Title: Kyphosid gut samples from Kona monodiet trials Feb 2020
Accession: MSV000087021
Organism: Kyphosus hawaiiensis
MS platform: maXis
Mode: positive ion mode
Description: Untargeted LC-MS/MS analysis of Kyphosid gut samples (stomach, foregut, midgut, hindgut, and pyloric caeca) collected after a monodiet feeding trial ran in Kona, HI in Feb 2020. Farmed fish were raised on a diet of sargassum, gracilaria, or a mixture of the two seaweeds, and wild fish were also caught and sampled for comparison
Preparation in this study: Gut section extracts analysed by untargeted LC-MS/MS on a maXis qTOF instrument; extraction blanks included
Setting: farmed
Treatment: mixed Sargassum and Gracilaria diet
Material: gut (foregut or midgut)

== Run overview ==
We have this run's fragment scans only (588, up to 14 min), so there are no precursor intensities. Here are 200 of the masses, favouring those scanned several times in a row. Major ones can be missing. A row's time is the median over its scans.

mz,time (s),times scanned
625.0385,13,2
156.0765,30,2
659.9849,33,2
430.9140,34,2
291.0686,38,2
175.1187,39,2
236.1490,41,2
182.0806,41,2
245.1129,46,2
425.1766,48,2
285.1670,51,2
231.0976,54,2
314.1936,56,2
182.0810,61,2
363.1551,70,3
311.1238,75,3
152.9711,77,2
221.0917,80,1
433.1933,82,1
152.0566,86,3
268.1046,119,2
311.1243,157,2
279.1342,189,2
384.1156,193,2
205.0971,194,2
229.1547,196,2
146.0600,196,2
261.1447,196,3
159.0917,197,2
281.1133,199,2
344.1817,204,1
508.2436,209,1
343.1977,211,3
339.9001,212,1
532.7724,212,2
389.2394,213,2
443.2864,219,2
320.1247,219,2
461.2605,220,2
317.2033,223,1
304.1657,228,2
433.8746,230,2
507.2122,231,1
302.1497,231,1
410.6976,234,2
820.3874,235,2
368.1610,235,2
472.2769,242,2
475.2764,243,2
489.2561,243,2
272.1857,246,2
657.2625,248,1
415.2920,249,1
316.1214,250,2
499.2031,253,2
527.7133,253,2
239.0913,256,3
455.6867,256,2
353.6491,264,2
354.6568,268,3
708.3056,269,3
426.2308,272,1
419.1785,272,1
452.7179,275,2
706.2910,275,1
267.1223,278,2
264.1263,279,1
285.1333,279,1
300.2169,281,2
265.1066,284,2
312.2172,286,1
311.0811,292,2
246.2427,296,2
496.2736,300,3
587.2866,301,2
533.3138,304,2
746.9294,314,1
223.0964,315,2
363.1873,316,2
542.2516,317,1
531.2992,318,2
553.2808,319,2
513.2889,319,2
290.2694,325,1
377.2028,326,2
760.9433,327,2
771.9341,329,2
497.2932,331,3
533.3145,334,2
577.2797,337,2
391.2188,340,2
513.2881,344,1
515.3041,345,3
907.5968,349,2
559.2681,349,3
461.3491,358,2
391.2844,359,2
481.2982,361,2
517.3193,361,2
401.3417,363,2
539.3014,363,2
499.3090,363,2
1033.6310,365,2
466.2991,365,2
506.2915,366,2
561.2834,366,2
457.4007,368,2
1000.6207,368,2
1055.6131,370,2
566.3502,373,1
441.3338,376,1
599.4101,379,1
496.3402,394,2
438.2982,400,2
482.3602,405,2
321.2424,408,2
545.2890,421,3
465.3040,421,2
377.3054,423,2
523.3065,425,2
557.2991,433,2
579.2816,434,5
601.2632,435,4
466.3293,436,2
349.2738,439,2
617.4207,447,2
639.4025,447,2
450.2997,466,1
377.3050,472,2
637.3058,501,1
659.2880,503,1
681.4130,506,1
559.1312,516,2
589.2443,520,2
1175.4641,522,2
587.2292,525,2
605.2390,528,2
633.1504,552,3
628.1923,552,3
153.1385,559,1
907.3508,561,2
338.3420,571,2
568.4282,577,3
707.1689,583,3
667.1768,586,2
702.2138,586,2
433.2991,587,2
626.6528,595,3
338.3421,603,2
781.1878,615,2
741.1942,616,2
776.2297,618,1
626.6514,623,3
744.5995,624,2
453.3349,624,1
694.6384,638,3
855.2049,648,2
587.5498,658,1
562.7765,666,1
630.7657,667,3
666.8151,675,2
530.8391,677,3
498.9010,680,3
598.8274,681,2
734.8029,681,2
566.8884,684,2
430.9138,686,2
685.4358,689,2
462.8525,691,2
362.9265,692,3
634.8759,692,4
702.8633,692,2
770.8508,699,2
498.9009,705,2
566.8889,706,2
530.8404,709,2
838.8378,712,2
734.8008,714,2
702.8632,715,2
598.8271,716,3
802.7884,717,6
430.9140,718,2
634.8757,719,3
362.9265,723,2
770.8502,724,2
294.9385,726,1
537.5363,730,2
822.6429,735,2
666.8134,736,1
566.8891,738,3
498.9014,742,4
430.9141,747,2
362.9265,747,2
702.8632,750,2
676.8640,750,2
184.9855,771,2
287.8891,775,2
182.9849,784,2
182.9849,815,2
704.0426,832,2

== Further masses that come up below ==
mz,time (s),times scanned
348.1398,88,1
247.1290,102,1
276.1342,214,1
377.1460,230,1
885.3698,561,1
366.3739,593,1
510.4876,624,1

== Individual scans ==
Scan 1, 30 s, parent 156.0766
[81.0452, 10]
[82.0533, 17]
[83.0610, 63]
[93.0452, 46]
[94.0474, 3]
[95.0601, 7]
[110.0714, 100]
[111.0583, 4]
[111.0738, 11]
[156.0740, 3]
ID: Level 2: histidine | C6H9N3O2 | [M+H]+ | NC(Cc1cnc[nH]1)C(=O)O A positional isomer or stereoisomer could give the same spectrum.
Peak formulas, by exact mass: 110.0714 C5H8N3+ histidine immonium; 95.0601 C5H7N2+ loss of CH3NO2; 93.0452 C5H5N2+ loss of CH5NO2; 83.0610 C4H7N2+ (piece *Cc1cnc[nH]1); 81.0452 C4H5N2+ (piece *Cc1cnc[nH]1)

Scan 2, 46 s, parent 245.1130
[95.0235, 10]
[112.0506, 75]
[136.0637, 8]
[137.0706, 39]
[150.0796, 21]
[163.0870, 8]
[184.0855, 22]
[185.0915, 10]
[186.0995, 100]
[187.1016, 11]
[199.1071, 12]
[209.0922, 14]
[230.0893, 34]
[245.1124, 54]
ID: [M+H]+ of C10H16N2O5, probably Palythine, COC1=C(NCC(=O)O)CC(O)(CO)CC1=N. Estimated probability 0.80. Likely class: Carboxylic acids and derivatives.
Ranked candidates for C10H16N2O5 [M+H]+: Palythine, COC1=C(NCC(=O)O)CC(O)(CO)CC1=N 0.80; something else 0.20
Peak formulas, by exact mass: 245.1124 C10H17N2O5+ (precursor); 230.0893 C9H14N2O5+•; 209.0922 C10H13N2O3+ loss of 2 H2O; 199.1071 C9H15N2O3+ loss of CH2O2; 163.0870 C9H11N2O+; 150.0796 C8H10N2O+•; 137.0706 C7H9N2O+ loss of C3H8O4; 95.0235 C4H3N2O+ loss of C6H14O4

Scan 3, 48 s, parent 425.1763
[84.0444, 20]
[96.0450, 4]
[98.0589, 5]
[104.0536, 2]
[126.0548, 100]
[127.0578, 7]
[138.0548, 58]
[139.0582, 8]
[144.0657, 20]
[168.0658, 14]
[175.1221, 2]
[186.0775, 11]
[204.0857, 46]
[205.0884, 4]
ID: Tentatively NAGOS-2, CC(=O)NC1C(O)OC(CO)C(OC2OC(CO)C(O)C(O)C2NC(C)=O)C1O or a related isomer (C16H28N2O11, [M+H]+). Estimated probability 0.53. Likely class: Organooxygen compounds.
Ranked candidates for C16H28N2O11 [M+H]+: NAGOS-2, CC(=O)NC1C(O)OC(CO)C(OC2OC(CO)C(O)C(O)C2NC(C)=O)C1O 0.35; GlcpNAc-(1->3)-GalpNAc, CC(=O)NC1C(OC2C(O)C(CO)OC(O)C2NC(C)=O)OC(CO)C(O)C1O 0.20; CC(=O)NC1C(O)OC(COC2OC(CO)C(O)C(O)C2NC(C)=O)C(O)C1O 0.05; alpha-GalpNAc-(1->3)-GalfNAc, CC(=O)NC1C(OC2C(NC(C)=O)C(O)OC2C(O)CO)OC(CO)C(O)C1O 0.04; something else 0.36
Peak formulas, by exact mass: 204.0857 C8H14NO5+; 168.0658 C8H10NO3+; 144.0657 C6H10NO3+; 138.0548 C7H8NO2+; 126.0548 C6H8NO2+; 96.0450 C5H6NO+; 84.0444 C4H6NO+

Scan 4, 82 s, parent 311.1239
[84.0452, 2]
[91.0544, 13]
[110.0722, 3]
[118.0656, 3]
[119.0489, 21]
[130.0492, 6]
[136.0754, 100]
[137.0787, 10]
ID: Tentatively tyrosylglutamic acid, NC(Cc1ccc(O)cc1)C(=O)NC(CCC(=O)O)C(=O)O or a related isomer (C14H18N2O6, [M+H]+). Estimated probability 0.68. Likely class: Carboxylic acids and derivatives.
Peak formulas, by exact mass: 136.0754 C8H10NO+ loss of C6H9NO5; 130.0492 C5H8NO3+ loss of C9H11NO3; 119.0489 C8H7O+ loss of C6H12N2O5; 91.0544 C7H7+

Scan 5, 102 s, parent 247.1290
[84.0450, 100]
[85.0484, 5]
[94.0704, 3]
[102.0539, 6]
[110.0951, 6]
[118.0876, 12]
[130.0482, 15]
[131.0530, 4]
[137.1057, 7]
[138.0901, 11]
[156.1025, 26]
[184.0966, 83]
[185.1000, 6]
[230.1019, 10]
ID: [M+H]+ of C10H18N2O5; probably aspartylleucine, CC(C)CC(NC(=O)C(N)CC(=O)O)C(=O)O or a near isomer. Estimated probability 0.71. Likely class: Carboxylic acids and derivatives. A better scan would help confirm this.
Ranked candidates for C10H18N2O5 [M+H]+: aspartylleucine, CC(C)CC(NC(=O)C(N)CC(=O)O)C(=O)O 0.38; something else 0.62
Peak formulas, by exact mass: 230.1019 C10H16NO5+ loss of NH3; 184.0966 C9H14NO3+ loss of CH5NO2; 156.1025 C8H14NO2+ loss of C2H5NO3; 84.0450 C4H6NO+ loss of C6H13NO4

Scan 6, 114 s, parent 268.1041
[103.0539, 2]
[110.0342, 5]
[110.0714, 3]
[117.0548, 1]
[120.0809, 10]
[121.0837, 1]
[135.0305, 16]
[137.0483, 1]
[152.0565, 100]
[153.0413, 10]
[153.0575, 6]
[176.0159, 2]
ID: [M+H]+ of 2'-Deoxyguanosine (C10H13N5O4); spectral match. Nc1nc(=O)c2ncn(C3CC(O)C(CO)O3)c2[nH]1 Regioisomers cannot be ruled out by MS2.
Peak formulas, by exact mass: 153.0413 C5H5N4O2+ loss of C5H9NO2; 152.0565 C5H6N5O+ protonated guanine; 135.0305 C5H3N4O+ loss of C5H11NO3; 117.0548 C5H9O3+ (piece *C1CC(O)C(CO)O1); 110.0342 C4H4N3O+ loss of C6H10N2O3

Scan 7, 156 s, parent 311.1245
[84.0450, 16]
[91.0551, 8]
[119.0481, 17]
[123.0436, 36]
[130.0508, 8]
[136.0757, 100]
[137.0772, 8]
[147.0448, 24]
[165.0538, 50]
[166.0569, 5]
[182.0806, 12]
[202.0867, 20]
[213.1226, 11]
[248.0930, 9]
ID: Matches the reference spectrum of Glutamyltyrosine. Formula C14H18N2O6, ion [M+H]+, structure NC(CCC(=O)NC(Cc1ccc(O)cc1)C(=O)O)C(=O)O. Regioisomers cannot be ruled out by MS2.
Peak formulas, by exact mass: 202.0867 C12H12NO2+ loss of C2H7NO4; 182.0806 C9H12NO3+ (piece *NC(Cc1ccc(O)cc1)C(=O)O); 165.0538 C9H9O3+ (piece *C(Cc1ccc(O)cc1)C(=O)O); 147.0448 C9H7O2+ loss of C5H12N2O4; 136.0757 C8H10NO+ tyrosine immonium; 130.0508 C5H8NO3+ (piece *C(=O)CCC(N)C(=O)O); 123.0436 C7H7O2+ loss of C7H12N2O4; 91.0551 C7H7+ benzyl/tropylium; 84.0450 C4H6NO+

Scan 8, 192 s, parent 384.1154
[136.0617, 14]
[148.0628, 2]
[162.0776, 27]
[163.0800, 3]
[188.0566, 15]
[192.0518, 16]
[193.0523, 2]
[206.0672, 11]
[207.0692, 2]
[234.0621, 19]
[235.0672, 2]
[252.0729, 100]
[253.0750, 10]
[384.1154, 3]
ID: Level 2: S-N6-succinyladenosine | C14H17N5O8 | [M+H]+ | O=C(O)CC(Nc1ncnc2c1ncn2C1OC(CO)C(O)C1O)C(=O)O No standard was run, so an isomer is possible. Compound class: Purine nucleosides.
Peak formulas, by exact mass: 384.1154 C14H18N5O8+ (precursor); 252.0729 C9H10N5O4+ (piece *n1cnc2c(NC(CC(=O)O)C(=O)O)ncnc21); 234.0621 C9H8N5O3+ loss of C5H10O5; 206.0672 C8H8N5O2+ loss of C6H10O6; 192.0518 C7H6N5O2+ loss of C7H12O6; 188.0566 C8H6N5O+ loss of C6H12O7; 162.0776 C7H8N5+; 136.0617 C5H6N5+ protonated adenine

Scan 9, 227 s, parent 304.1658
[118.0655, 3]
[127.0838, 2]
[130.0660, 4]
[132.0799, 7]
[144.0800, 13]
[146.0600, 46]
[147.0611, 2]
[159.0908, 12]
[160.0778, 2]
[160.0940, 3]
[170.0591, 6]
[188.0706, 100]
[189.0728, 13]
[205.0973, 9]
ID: Tentatively Val-trp, CC(C)C(N)C(=O)NC(Cc1c[nH]c2ccccc12)C(=O)O or a related isomer (C16H21N3O3, [M+H]+). Estimated probability 0.63. Likely class: Carboxylic acids and derivatives.
Peak formulas, by exact mass: 205.0973 C11H13N2O2+ loss of C5H9NO; 188.0706 C11H10NO2+ loss of C5H12N2O; 170.0591 C11H8NO+ loss of C5H14N2O2; 159.0908 C10H11N2+ loss of C6H11NO3; 146.0600 C9H8NO+ loss of C7H14N2O2; 144.0800 C10H10N+ loss of C6H12N2O3; 132.0799 C9H10N+ loss of C7H12N2O3; 130.0660 C9H8N+ loss of C7H14N2O3

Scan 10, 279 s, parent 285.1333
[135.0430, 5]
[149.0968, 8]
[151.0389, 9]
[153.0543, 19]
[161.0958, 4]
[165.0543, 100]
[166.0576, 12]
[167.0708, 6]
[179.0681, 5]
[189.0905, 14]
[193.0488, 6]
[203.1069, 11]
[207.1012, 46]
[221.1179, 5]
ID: Tentatively Cc1c(CCCC(C)O)oc(CCC(=O)O)c1C(=O)O (C14H20O6, [M+H]+). Estimated probability 0.57.
Ranked candidates for C14H20O6 [M+H]+: Cc1c(CCCC(C)O)oc(CCC(=O)O)c1C(=O)O 0.57; something else 0.43
Peak formulas, by exact mass: 221.1179 C13H17O3+ loss of CH2O2 + H2O; 207.1012 C12H15O3+ loss of C2H6O3; 203.1069 C13H15O2+; 189.0905 C12H13O2+; 167.0708 C9H11O3+ loss of C5H10O3; 165.0543 C9H9O3+ loss of C5H12O3; 161.0958 C11H13O+ loss of C3H8O5; 153.0543 C8H9O3+ loss of C6H12O3; 151.0389 C8H7O3+ loss of C6H14O3; 149.0968 C10H13O+ loss of C4H8O5

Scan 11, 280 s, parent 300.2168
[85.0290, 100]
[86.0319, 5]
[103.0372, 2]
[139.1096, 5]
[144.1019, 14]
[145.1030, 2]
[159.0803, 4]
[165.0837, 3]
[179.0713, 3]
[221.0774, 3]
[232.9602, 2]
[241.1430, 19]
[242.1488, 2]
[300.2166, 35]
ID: Level 3: CAR 9:1 | C16H29NO4 | [M+H]+.
Peak formulas, by exact mass: 300.2166 C16H30NO4+ (precursor); 241.1430 C13H21O4+ loss of C3H9N; 159.0803 C11H11O+; 144.1019 C7H14NO2+ loss of C9H16O2; 85.0290 C4H5O2+

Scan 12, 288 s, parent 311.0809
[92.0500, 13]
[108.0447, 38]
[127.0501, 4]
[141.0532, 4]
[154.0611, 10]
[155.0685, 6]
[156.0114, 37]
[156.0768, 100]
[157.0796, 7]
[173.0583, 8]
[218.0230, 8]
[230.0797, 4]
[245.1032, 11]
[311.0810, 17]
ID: [M+H]+ of C12H14N4O4S, probably Sulfadimethoxine, COc1cc(NS(=O)(=O)c2ccc(N)cc2)nc(OC)n1. Estimated probability 0.79. Likely class: Benzene and substituted derivatives.
Ranked candidates for C12H14N4O4S [M+H]+: Sulfadimethoxine, COc1cc(NS(=O)(=O)c2ccc(N)cc2)nc(OC)n1 0.79; sulphamoprine, COc1cc(OC)nc(NS(=O)(=O)c2ccc(N)cc2)n1 0.09; Sulfadoxine, COc1ncnc(NS(=O)(=O)c2ccc(N)cc2)c1OC 0.05; something else 0.07
Peak formulas, by exact mass: 311.0810 C12H15N4O4S+ (precursor); 245.1032 C12H13N4O2+ loss of H2O2S; 218.0230 C6H8N3O4S+ (piece *S(=O)(=O)Nc1cc(OC)nc(OC)n1); 156.0768 C6H10N3O2+ (piece *Nc1cc(OC)nc(OC)n1); 156.0114 C6H6NO2S+ (piece *S(=O)(=O)c1ccc(N)cc1); 154.0611 C6H8N3O2+ (piece *Nc1cc(OC)nc(OC)n1); 108.0447 C6H6NO+; 92.0500 C6H6N+ (piece *c1ccc(N)cc1)

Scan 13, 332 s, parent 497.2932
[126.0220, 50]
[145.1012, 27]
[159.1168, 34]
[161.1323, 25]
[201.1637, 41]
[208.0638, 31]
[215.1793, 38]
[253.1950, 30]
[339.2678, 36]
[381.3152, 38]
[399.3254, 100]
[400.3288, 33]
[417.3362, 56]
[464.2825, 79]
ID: [M+H-2H2O]+ of C27H48O8S: 5b-Cyprinol sulfate, CC(CCCC(CO)COS(=O)(=O)O)C1CCC2C3C(O)CC4CC(O)CCC4(C)C3CC(O)C12C, or an isomer much like it. Estimated probability 0.95. Likely class: Steroids and steroid derivatives.
Ranked candidates for C27H48O8S [M+H-2H2O]+: 5b-Cyprinol sulfate, CC(CCCC(CO)COS(=O)(=O)O)C1CCC2C3C(O)CC4CC(O)CCC4(C)C3CC(O)C12C 0.28; something else 0.72
Peak formulas, by exact mass: 417.3362 C27H45O3+ loss of SO3; 399.3254 C27H43O2+ loss of H2O4S; 339.2678 C24H35O+; 253.1950 C19H25+; 215.1793 C16H23+; 201.1637 C15H21+; 161.1323 C12H17+; 159.1168 C12H15+; 145.1012 C11H13+

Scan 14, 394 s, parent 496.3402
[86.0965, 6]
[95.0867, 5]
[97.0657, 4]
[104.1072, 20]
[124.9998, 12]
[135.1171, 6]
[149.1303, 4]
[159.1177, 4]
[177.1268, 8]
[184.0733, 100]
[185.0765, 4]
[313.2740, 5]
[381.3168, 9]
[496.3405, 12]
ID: Fragments are those of a lysophosphatidylcholine. Mass fits LPC 16:0, C24H50NO7P, as [M+H]+.
Peak formulas, by exact mass: 496.3405 C24H51NO7P+ (precursor); 313.2740 C19H37O3+ loss of C5H14NO4P; 184.0733 C5H15NO4P+; 177.1268 C12H17O+; 159.1177 C12H15+; 135.1171 C10H15+; 124.9998 C2H6O4P+; 104.1072 C5H14NO+; 86.0965 C5H12N+

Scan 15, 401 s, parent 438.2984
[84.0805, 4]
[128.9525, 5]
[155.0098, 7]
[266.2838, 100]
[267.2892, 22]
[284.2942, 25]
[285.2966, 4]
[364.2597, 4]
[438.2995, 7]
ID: [M+H]+ of C21H44NO6P. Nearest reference: LPE O-16:1; the fit is partial. The chain is known only by its carbons and double bonds.
Peak formulas, by exact mass: 438.2995 C21H45NO6P+ (precursor); 284.2942 C18H38NO+ loss of C3H7O5P; 266.2838 C18H36N+ loss of C3H9O6P; 155.0098 C3H8O5P+; 84.0805 C5H10N+

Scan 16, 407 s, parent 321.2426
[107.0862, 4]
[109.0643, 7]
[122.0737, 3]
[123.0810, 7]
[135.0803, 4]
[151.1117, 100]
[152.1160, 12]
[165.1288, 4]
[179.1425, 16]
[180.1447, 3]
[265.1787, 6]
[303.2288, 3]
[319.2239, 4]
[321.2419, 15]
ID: Tentatively 11-(3,4-dimethyl-5-propylfuran-2-yl)undec-10-enoic acid, CCCc1oc(C=CCCCCCCCCC(=O)O)c(C)c1C or a related isomer (C20H32O3, [M+H]+). Estimated probability 0.60.
Peak formulas, by exact mass: 321.2419 C20H33O3+ (precursor); 179.1425 C12H19O+ loss of C8H14O2; 151.1117 C10H15O+ loss of C10H18O2; 123.0810 C8H11O+ loss of C12H22O2; 109.0643 C7H9O+

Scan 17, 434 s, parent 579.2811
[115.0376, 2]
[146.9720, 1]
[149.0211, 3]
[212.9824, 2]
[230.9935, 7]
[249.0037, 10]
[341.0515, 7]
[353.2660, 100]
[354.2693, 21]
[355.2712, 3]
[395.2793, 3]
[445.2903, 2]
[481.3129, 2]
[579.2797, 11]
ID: Probably SQMG 16:0, C25H48O11S, as [M+Na]+. Estimated probability 0.75.
Peak formulas, by exact mass: 579.2797 C25H48NaO11S+ (precursor); 353.2660 C19H38NaO4+; 341.0515 C9H18NaO10S+; 230.9935 C6H8NaO6S+

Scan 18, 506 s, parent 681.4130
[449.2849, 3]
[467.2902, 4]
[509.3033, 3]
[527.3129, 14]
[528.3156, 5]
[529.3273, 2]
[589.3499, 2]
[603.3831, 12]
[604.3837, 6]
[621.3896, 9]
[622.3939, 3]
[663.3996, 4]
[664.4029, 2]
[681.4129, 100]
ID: [M+Na]+ of C42H58O6, probably Fucoxanthin, CC(=O)OC1CC(C)(C)C(=C=CC(C)=CC=CC(C)=CC=CC=C(C)C=CC=C(C)C(=O)CC23OC2(C)CC(O)CC3(C)C)C(C)(O)C1. Estimated probability 0.80. Likely class: Prenol lipids.
Ranked candidates for C42H58O6 [M+Na]+: Fucoxanthin, CC(=O)OC1CC(C)(C)C(=C=CC(C)=CC=CC(C)=CC=CC=C(C)C=CC=C(C)C(=O)CC23OC2(C)CC(O)CC3(C)C)C(C)(O)C1 0.80; CC(=O)OC1CC(C)(C)C2(C=CC(C)=CC=CC(C)=CC=CC=C(C)C=CC=C(C)C(=O)CC34OC3(C)CC(O)CC4(C)C)OC2(C)C1 0.03; something else 0.17
Peak formulas, by exact mass: 681.4129 C42H58NaO6+ (precursor); 621.3896 C40H54NaO4+ loss of C2H4O2; 603.3831 C42H51O3+; 589.3499 C35H50NaO6+ loss of C7H8; 529.3273 C33H46NaO4+ loss of C9H12O2; 527.3129 C33H44NaO4+ loss of C9H14O2; 509.3033 C33H42NaO3+ loss of C9H16O3; 449.2849 C33H37O+

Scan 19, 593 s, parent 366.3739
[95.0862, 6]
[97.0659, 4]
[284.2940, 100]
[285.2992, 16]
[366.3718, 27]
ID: Tentatively N-cyclohexyloctadecanamide, CCCCCCCCCCCCCCCCCC(=O)NC1CCCCC1 or a related isomer (C24H47NO, [M+H]+). Estimated probability 0.66.
Peak formulas, by exact mass: 366.3718 C24H48NO+ (precursor); 284.2940 C18H38NO+ loss of C6H10; 95.0862 C7H11+

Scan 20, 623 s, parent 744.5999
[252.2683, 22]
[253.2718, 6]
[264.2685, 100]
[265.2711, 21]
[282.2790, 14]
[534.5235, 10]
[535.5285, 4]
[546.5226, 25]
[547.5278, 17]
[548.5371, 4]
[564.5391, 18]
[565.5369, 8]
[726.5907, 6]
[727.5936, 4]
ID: A weak lead: HexCer 36:1;O3, C42H81NO9, [M+H]+. Estimated probability 0.60.
Peak formulas, by exact mass: 534.5235 C35H68NO2+; 282.2790 C18H36NO+; 264.2685 C18H34N+; 252.2683 C17H34N+

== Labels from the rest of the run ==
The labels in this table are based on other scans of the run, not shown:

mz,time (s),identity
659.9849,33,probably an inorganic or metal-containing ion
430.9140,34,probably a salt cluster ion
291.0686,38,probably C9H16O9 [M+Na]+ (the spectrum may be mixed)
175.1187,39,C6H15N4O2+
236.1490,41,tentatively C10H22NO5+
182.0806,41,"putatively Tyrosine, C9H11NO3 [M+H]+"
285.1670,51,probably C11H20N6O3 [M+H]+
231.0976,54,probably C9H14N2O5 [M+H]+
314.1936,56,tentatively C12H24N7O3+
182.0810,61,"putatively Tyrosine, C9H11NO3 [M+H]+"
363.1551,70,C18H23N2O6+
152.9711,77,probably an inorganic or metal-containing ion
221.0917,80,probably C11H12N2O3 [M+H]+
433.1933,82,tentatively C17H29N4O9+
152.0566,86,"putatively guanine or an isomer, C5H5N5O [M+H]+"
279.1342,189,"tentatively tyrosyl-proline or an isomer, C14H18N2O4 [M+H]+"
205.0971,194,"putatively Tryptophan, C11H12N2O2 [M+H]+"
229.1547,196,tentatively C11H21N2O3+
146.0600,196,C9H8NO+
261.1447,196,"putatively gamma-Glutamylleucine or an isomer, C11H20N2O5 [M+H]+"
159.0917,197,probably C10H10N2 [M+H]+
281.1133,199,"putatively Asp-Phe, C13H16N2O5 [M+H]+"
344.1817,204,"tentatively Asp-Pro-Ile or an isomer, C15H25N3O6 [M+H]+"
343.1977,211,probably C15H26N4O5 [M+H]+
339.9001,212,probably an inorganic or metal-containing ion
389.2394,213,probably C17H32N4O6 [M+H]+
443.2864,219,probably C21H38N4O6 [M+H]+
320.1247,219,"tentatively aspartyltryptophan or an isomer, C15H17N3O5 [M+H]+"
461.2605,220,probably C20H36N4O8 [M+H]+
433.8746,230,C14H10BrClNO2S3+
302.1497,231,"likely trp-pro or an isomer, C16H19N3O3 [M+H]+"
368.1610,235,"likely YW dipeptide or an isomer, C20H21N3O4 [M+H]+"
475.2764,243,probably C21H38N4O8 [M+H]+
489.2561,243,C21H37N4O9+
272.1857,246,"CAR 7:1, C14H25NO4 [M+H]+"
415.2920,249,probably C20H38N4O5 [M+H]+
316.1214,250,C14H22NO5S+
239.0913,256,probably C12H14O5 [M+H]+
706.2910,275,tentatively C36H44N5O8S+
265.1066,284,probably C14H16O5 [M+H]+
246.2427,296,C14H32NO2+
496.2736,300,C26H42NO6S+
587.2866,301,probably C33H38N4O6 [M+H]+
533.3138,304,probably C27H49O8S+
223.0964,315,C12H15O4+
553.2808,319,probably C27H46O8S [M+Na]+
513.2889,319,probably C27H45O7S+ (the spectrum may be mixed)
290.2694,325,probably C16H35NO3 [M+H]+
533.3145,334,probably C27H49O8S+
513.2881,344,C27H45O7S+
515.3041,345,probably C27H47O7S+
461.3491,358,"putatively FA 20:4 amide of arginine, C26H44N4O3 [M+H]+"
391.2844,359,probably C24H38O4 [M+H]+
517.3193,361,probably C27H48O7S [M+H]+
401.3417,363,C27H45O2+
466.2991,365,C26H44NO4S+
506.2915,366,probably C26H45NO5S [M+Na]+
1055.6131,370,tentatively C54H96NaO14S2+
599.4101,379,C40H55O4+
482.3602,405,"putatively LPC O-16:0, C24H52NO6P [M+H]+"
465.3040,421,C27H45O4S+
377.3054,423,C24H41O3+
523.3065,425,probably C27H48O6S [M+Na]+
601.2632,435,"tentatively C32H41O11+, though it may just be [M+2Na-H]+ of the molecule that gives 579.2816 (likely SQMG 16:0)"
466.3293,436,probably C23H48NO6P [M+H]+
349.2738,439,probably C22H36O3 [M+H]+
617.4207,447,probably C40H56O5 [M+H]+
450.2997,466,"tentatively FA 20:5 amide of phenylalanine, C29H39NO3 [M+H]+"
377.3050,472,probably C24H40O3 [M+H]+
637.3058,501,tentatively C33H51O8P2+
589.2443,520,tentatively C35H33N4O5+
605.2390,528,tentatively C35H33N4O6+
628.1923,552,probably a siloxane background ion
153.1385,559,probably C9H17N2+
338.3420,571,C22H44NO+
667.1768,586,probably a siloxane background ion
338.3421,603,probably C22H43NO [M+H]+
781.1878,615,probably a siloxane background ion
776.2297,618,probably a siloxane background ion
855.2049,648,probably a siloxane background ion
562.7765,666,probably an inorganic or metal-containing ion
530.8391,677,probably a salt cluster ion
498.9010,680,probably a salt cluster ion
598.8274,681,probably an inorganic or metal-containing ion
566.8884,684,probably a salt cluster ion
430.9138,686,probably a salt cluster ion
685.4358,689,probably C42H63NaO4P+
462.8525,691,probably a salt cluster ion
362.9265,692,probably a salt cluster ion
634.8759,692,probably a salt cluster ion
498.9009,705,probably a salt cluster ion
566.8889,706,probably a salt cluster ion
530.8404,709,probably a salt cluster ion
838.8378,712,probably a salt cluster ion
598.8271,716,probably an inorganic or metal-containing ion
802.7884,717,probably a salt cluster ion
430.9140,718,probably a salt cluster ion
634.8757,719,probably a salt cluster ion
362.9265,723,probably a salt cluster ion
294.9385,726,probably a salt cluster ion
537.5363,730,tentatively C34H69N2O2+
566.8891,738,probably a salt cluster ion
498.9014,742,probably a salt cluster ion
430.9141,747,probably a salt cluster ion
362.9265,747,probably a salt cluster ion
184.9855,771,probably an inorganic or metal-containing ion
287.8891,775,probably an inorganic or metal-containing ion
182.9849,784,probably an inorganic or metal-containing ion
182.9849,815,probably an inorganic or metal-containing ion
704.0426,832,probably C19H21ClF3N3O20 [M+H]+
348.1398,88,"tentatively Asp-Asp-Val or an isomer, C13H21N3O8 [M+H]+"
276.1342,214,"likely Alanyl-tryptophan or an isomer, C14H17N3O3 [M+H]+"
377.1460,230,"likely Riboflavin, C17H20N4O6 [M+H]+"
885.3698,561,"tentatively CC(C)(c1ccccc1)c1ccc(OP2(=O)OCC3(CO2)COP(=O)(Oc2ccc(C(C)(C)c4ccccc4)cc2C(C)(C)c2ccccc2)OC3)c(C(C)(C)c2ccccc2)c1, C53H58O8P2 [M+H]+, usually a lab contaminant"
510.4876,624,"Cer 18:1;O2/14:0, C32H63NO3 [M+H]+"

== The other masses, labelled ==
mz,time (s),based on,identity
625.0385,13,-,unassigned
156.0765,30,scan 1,"putatively histidine, C6H9N3O2 [M+H]+"
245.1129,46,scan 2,"likely Palythine, C10H16N2O5 [M+H]+"
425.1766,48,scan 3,"tentatively NAGOS-2 or an isomer, C16H28N2O11 [M+H]+"
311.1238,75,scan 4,"tentatively tyrosylglutamic acid or an isomer, C14H18N2O6 [M+H]+"
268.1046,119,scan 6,"putatively 2'-Deoxyguanosine, C10H13N5O4 [M+H]+"
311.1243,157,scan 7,"putatively Glutamyltyrosine, C14H18N2O6 [M+H]+"
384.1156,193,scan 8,"putatively S-N6-succinyladenosine, C14H17N5O8 [M+H]+"
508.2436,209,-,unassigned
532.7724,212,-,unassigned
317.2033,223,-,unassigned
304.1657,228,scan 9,"tentatively Val-trp or an isomer, C16H21N3O3 [M+H]+"
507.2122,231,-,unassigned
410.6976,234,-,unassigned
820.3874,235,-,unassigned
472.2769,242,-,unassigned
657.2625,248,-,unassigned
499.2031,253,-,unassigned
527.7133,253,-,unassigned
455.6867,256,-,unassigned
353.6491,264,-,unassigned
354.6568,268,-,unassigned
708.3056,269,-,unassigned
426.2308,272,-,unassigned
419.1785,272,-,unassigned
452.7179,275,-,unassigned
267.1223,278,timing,probably [M+H-H2O]+ of the molecule that gives 285.1333 (tentatively Cc1c(CCCC(C)O)oc(CCC(=O)O)c1C(=O)O)
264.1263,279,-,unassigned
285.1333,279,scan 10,"tentatively Cc1c(CCCC(C)O)oc(CCC(=O)O)c1C(=O)O, C14H20O6 [M+H]+"
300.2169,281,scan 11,"CAR 9:1, C16H29NO4 [M+H]+"
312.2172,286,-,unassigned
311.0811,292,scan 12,"likely Sulfadimethoxine, C12H14N4O4S [M+H]+, often an added standard"
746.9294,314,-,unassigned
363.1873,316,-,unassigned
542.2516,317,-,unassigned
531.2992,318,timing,probably [M+H]+ of the molecule that gives 553.2808 (C27H46O8S)
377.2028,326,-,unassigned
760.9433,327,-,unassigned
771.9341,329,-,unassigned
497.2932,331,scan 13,"5b-Cyprinol sulfate or an isomer, C27H48O8S [M+H-2H2O]+"
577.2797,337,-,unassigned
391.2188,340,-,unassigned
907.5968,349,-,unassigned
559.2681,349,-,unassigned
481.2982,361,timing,probably [M+H-2H2O]+ of the molecule that gives 517.3193 (C27H48O7S)
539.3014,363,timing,probably [M+Na]+ of the molecule that gives 517.3193 (C27H48O7S)
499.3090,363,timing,probably [M+H-H2O]+ of the molecule that gives 517.3193 (C27H48O7S)
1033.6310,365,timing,probably [2M+H]+ of the molecule that gives 517.3193 (C27H48O7S)
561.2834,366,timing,probably [M+2Na-H]+ of the molecule that gives 517.3193 (C27H48O7S)
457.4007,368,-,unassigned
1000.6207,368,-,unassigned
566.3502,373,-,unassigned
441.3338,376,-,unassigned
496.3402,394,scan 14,"LPC 16:0, C24H50NO7P [M+H]+"
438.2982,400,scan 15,"tentatively LPE O-16:1 or an isomer, C21H44NO6P [M+H]+"
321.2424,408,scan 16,"tentatively 11-(3,4-dimethyl-5-propylfuran-2-yl)undec-10-enoic acid or an isomer, C20H32O3 [M+H]+"
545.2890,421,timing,probably [M+2Na-H]+ of the molecule that gives 523.3065 (C27H48O6S)
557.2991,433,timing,probably [M+H]+ of the molecule that gives 579.2816 (likely SQMG 16:0)
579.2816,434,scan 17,"likely SQMG 16:0, C25H48O11S [M+Na]+"
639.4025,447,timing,probably [M+Na]+ of the molecule that gives 617.4207 (C40H56O5)
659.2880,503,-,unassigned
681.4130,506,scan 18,"likely Fucoxanthin, C42H58O6 [M+Na]+"
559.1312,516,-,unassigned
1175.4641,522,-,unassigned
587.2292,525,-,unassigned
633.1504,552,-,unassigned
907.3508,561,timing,"probably [M+Na]+ of the molecule that gives 885.3698 (C53H58O8P2), usually a lab contaminant"
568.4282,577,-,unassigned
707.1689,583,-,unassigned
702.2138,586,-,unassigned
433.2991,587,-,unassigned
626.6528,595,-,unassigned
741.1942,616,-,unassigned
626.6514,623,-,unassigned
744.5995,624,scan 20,"tentatively HexCer 36:1;O3, C42H81NO9 [M+H]+"
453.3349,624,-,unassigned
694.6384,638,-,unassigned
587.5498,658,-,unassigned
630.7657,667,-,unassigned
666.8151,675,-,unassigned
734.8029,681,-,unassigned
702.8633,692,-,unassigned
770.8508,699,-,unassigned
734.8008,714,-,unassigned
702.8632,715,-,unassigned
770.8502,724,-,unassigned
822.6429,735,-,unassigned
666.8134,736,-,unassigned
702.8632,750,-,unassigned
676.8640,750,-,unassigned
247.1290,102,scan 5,"likely aspartylleucine or an isomer, C10H18N2O5 [M+H]+"
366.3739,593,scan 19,"tentatively N-cyclohexyloctadecanamide or an isomer, C24H47NO [M+H]+, usually a lab contaminant"

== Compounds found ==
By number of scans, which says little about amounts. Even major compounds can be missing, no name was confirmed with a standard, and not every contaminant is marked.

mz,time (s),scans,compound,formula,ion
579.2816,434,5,likely SQMG 16:0,C25H48O11S,[M+Na]+
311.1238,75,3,tentatively tyrosylglutamic acid or an isomer,C14H18N2O6,[M+H]+
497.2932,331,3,5b-Cyprinol sulfate or an isomer,C27H48O8S,[M+H-2H2O]+
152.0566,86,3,putatively guanine or an isomer,C5H5N5O,[M+H]+
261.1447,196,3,putatively gamma-Glutamylleucine or an isomer,C11H20N2O5,[M+H]+
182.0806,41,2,putatively Tyrosine,C9H11NO3,[M+H]+
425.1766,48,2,tentatively NAGOS-2 or an isomer,C16H28N2O11,[M+H]+
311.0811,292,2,"likely Sulfadimethoxine, often an added standard",C12H14N4O4S,[M+H]+
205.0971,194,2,putatively Tryptophan,C11H12N2O2,[M+H]+
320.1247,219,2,tentatively aspartyltryptophan or an isomer,C15H17N3O5,[M+H]+
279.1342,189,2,tentatively tyrosyl-proline or an isomer,C14H18N2O4,[M+H]+
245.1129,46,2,likely Palythine,C10H16N2O5,[M+H]+
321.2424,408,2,"tentatively 11-(3,4-dimethyl-5-propylfuran-2-yl)undec-10-enoic acid or an isomer",C20H32O3,[M+H]+
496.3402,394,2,LPC 16:0,C24H50NO7P,[M+H]+
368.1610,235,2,likely YW dipeptide or an isomer,C20H21N3O4,[M+H]+
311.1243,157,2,putatively Glutamyltyrosine,C14H18N2O6,[M+H]+
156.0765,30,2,putatively histidine,C6H9N3O2,[M+H]+
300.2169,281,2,CAR 9:1,C16H29NO4,[M+H]+
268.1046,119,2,putatively 2'-Deoxyguanosine,C10H13N5O4,[M+H]+
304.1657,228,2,tentatively Val-trp or an isomer,C16H21N3O3,[M+H]+
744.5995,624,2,tentatively HexCer 36:1;O3,C42H81NO9,[M+H]+
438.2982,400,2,tentatively LPE O-16:1 or an isomer,C21H44NO6P,[M+H]+
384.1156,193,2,putatively S-N6-succinyladenosine,C14H17N5O8,[M+H]+
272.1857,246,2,CAR 7:1,C14H25NO4,[M+H]+
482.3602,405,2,putatively LPC O-16:0,C24H52NO6P,[M+H]+
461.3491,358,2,putatively FA 20:4 amide of arginine,C26H44N4O3,[M+H]+
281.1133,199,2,putatively Asp-Phe,C13H16N2O5,[M+H]+
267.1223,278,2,tentatively Cc1c(CCCC(C)O)oc(CCC(=O)O)c1C(=O)O,C14H20O6,probably [M+H-H2O]+
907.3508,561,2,"tentatively CC(C)(c1ccccc1)c1ccc(OP2(=O)OCC3(CO2)COP(=O)(Oc2ccc(C(C)(C)c4ccccc4)cc2C(C)(C)c2ccccc2)OC3)c(C(C)(C)c2ccccc2)c1, usually a lab contaminant",C53H58O8P2,probably [M+Na]+
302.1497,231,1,likely trp-pro or an isomer,C16H19N3O3,[M+H]+
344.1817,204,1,tentatively Asp-Pro-Ile or an isomer,C15H25N3O6,[M+H]+
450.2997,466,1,tentatively FA 20:5 amide of phenylalanine,C29H39NO3,[M+H]+
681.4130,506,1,likely Fucoxanthin,C42H58O6,[M+Na]+
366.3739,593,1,"tentatively N-cyclohexyloctadecanamide or an isomer, usually a lab contaminant",C24H47NO,[M+H]+
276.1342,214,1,likely Alanyl-tryptophan or an isomer,C14H17N3O3,[M+H]+
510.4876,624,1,Cer 18:1;O2/14:0,C32H63NO3,[M+H]+
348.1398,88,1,tentatively Asp-Asp-Val or an isomer,C13H21N3O8,[M+H]+
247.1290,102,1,likely aspartylleucine or an isomer,C10H18N2O5,[M+H]+
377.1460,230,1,likely Riboflavin,C17H20N4O6,[M+H]+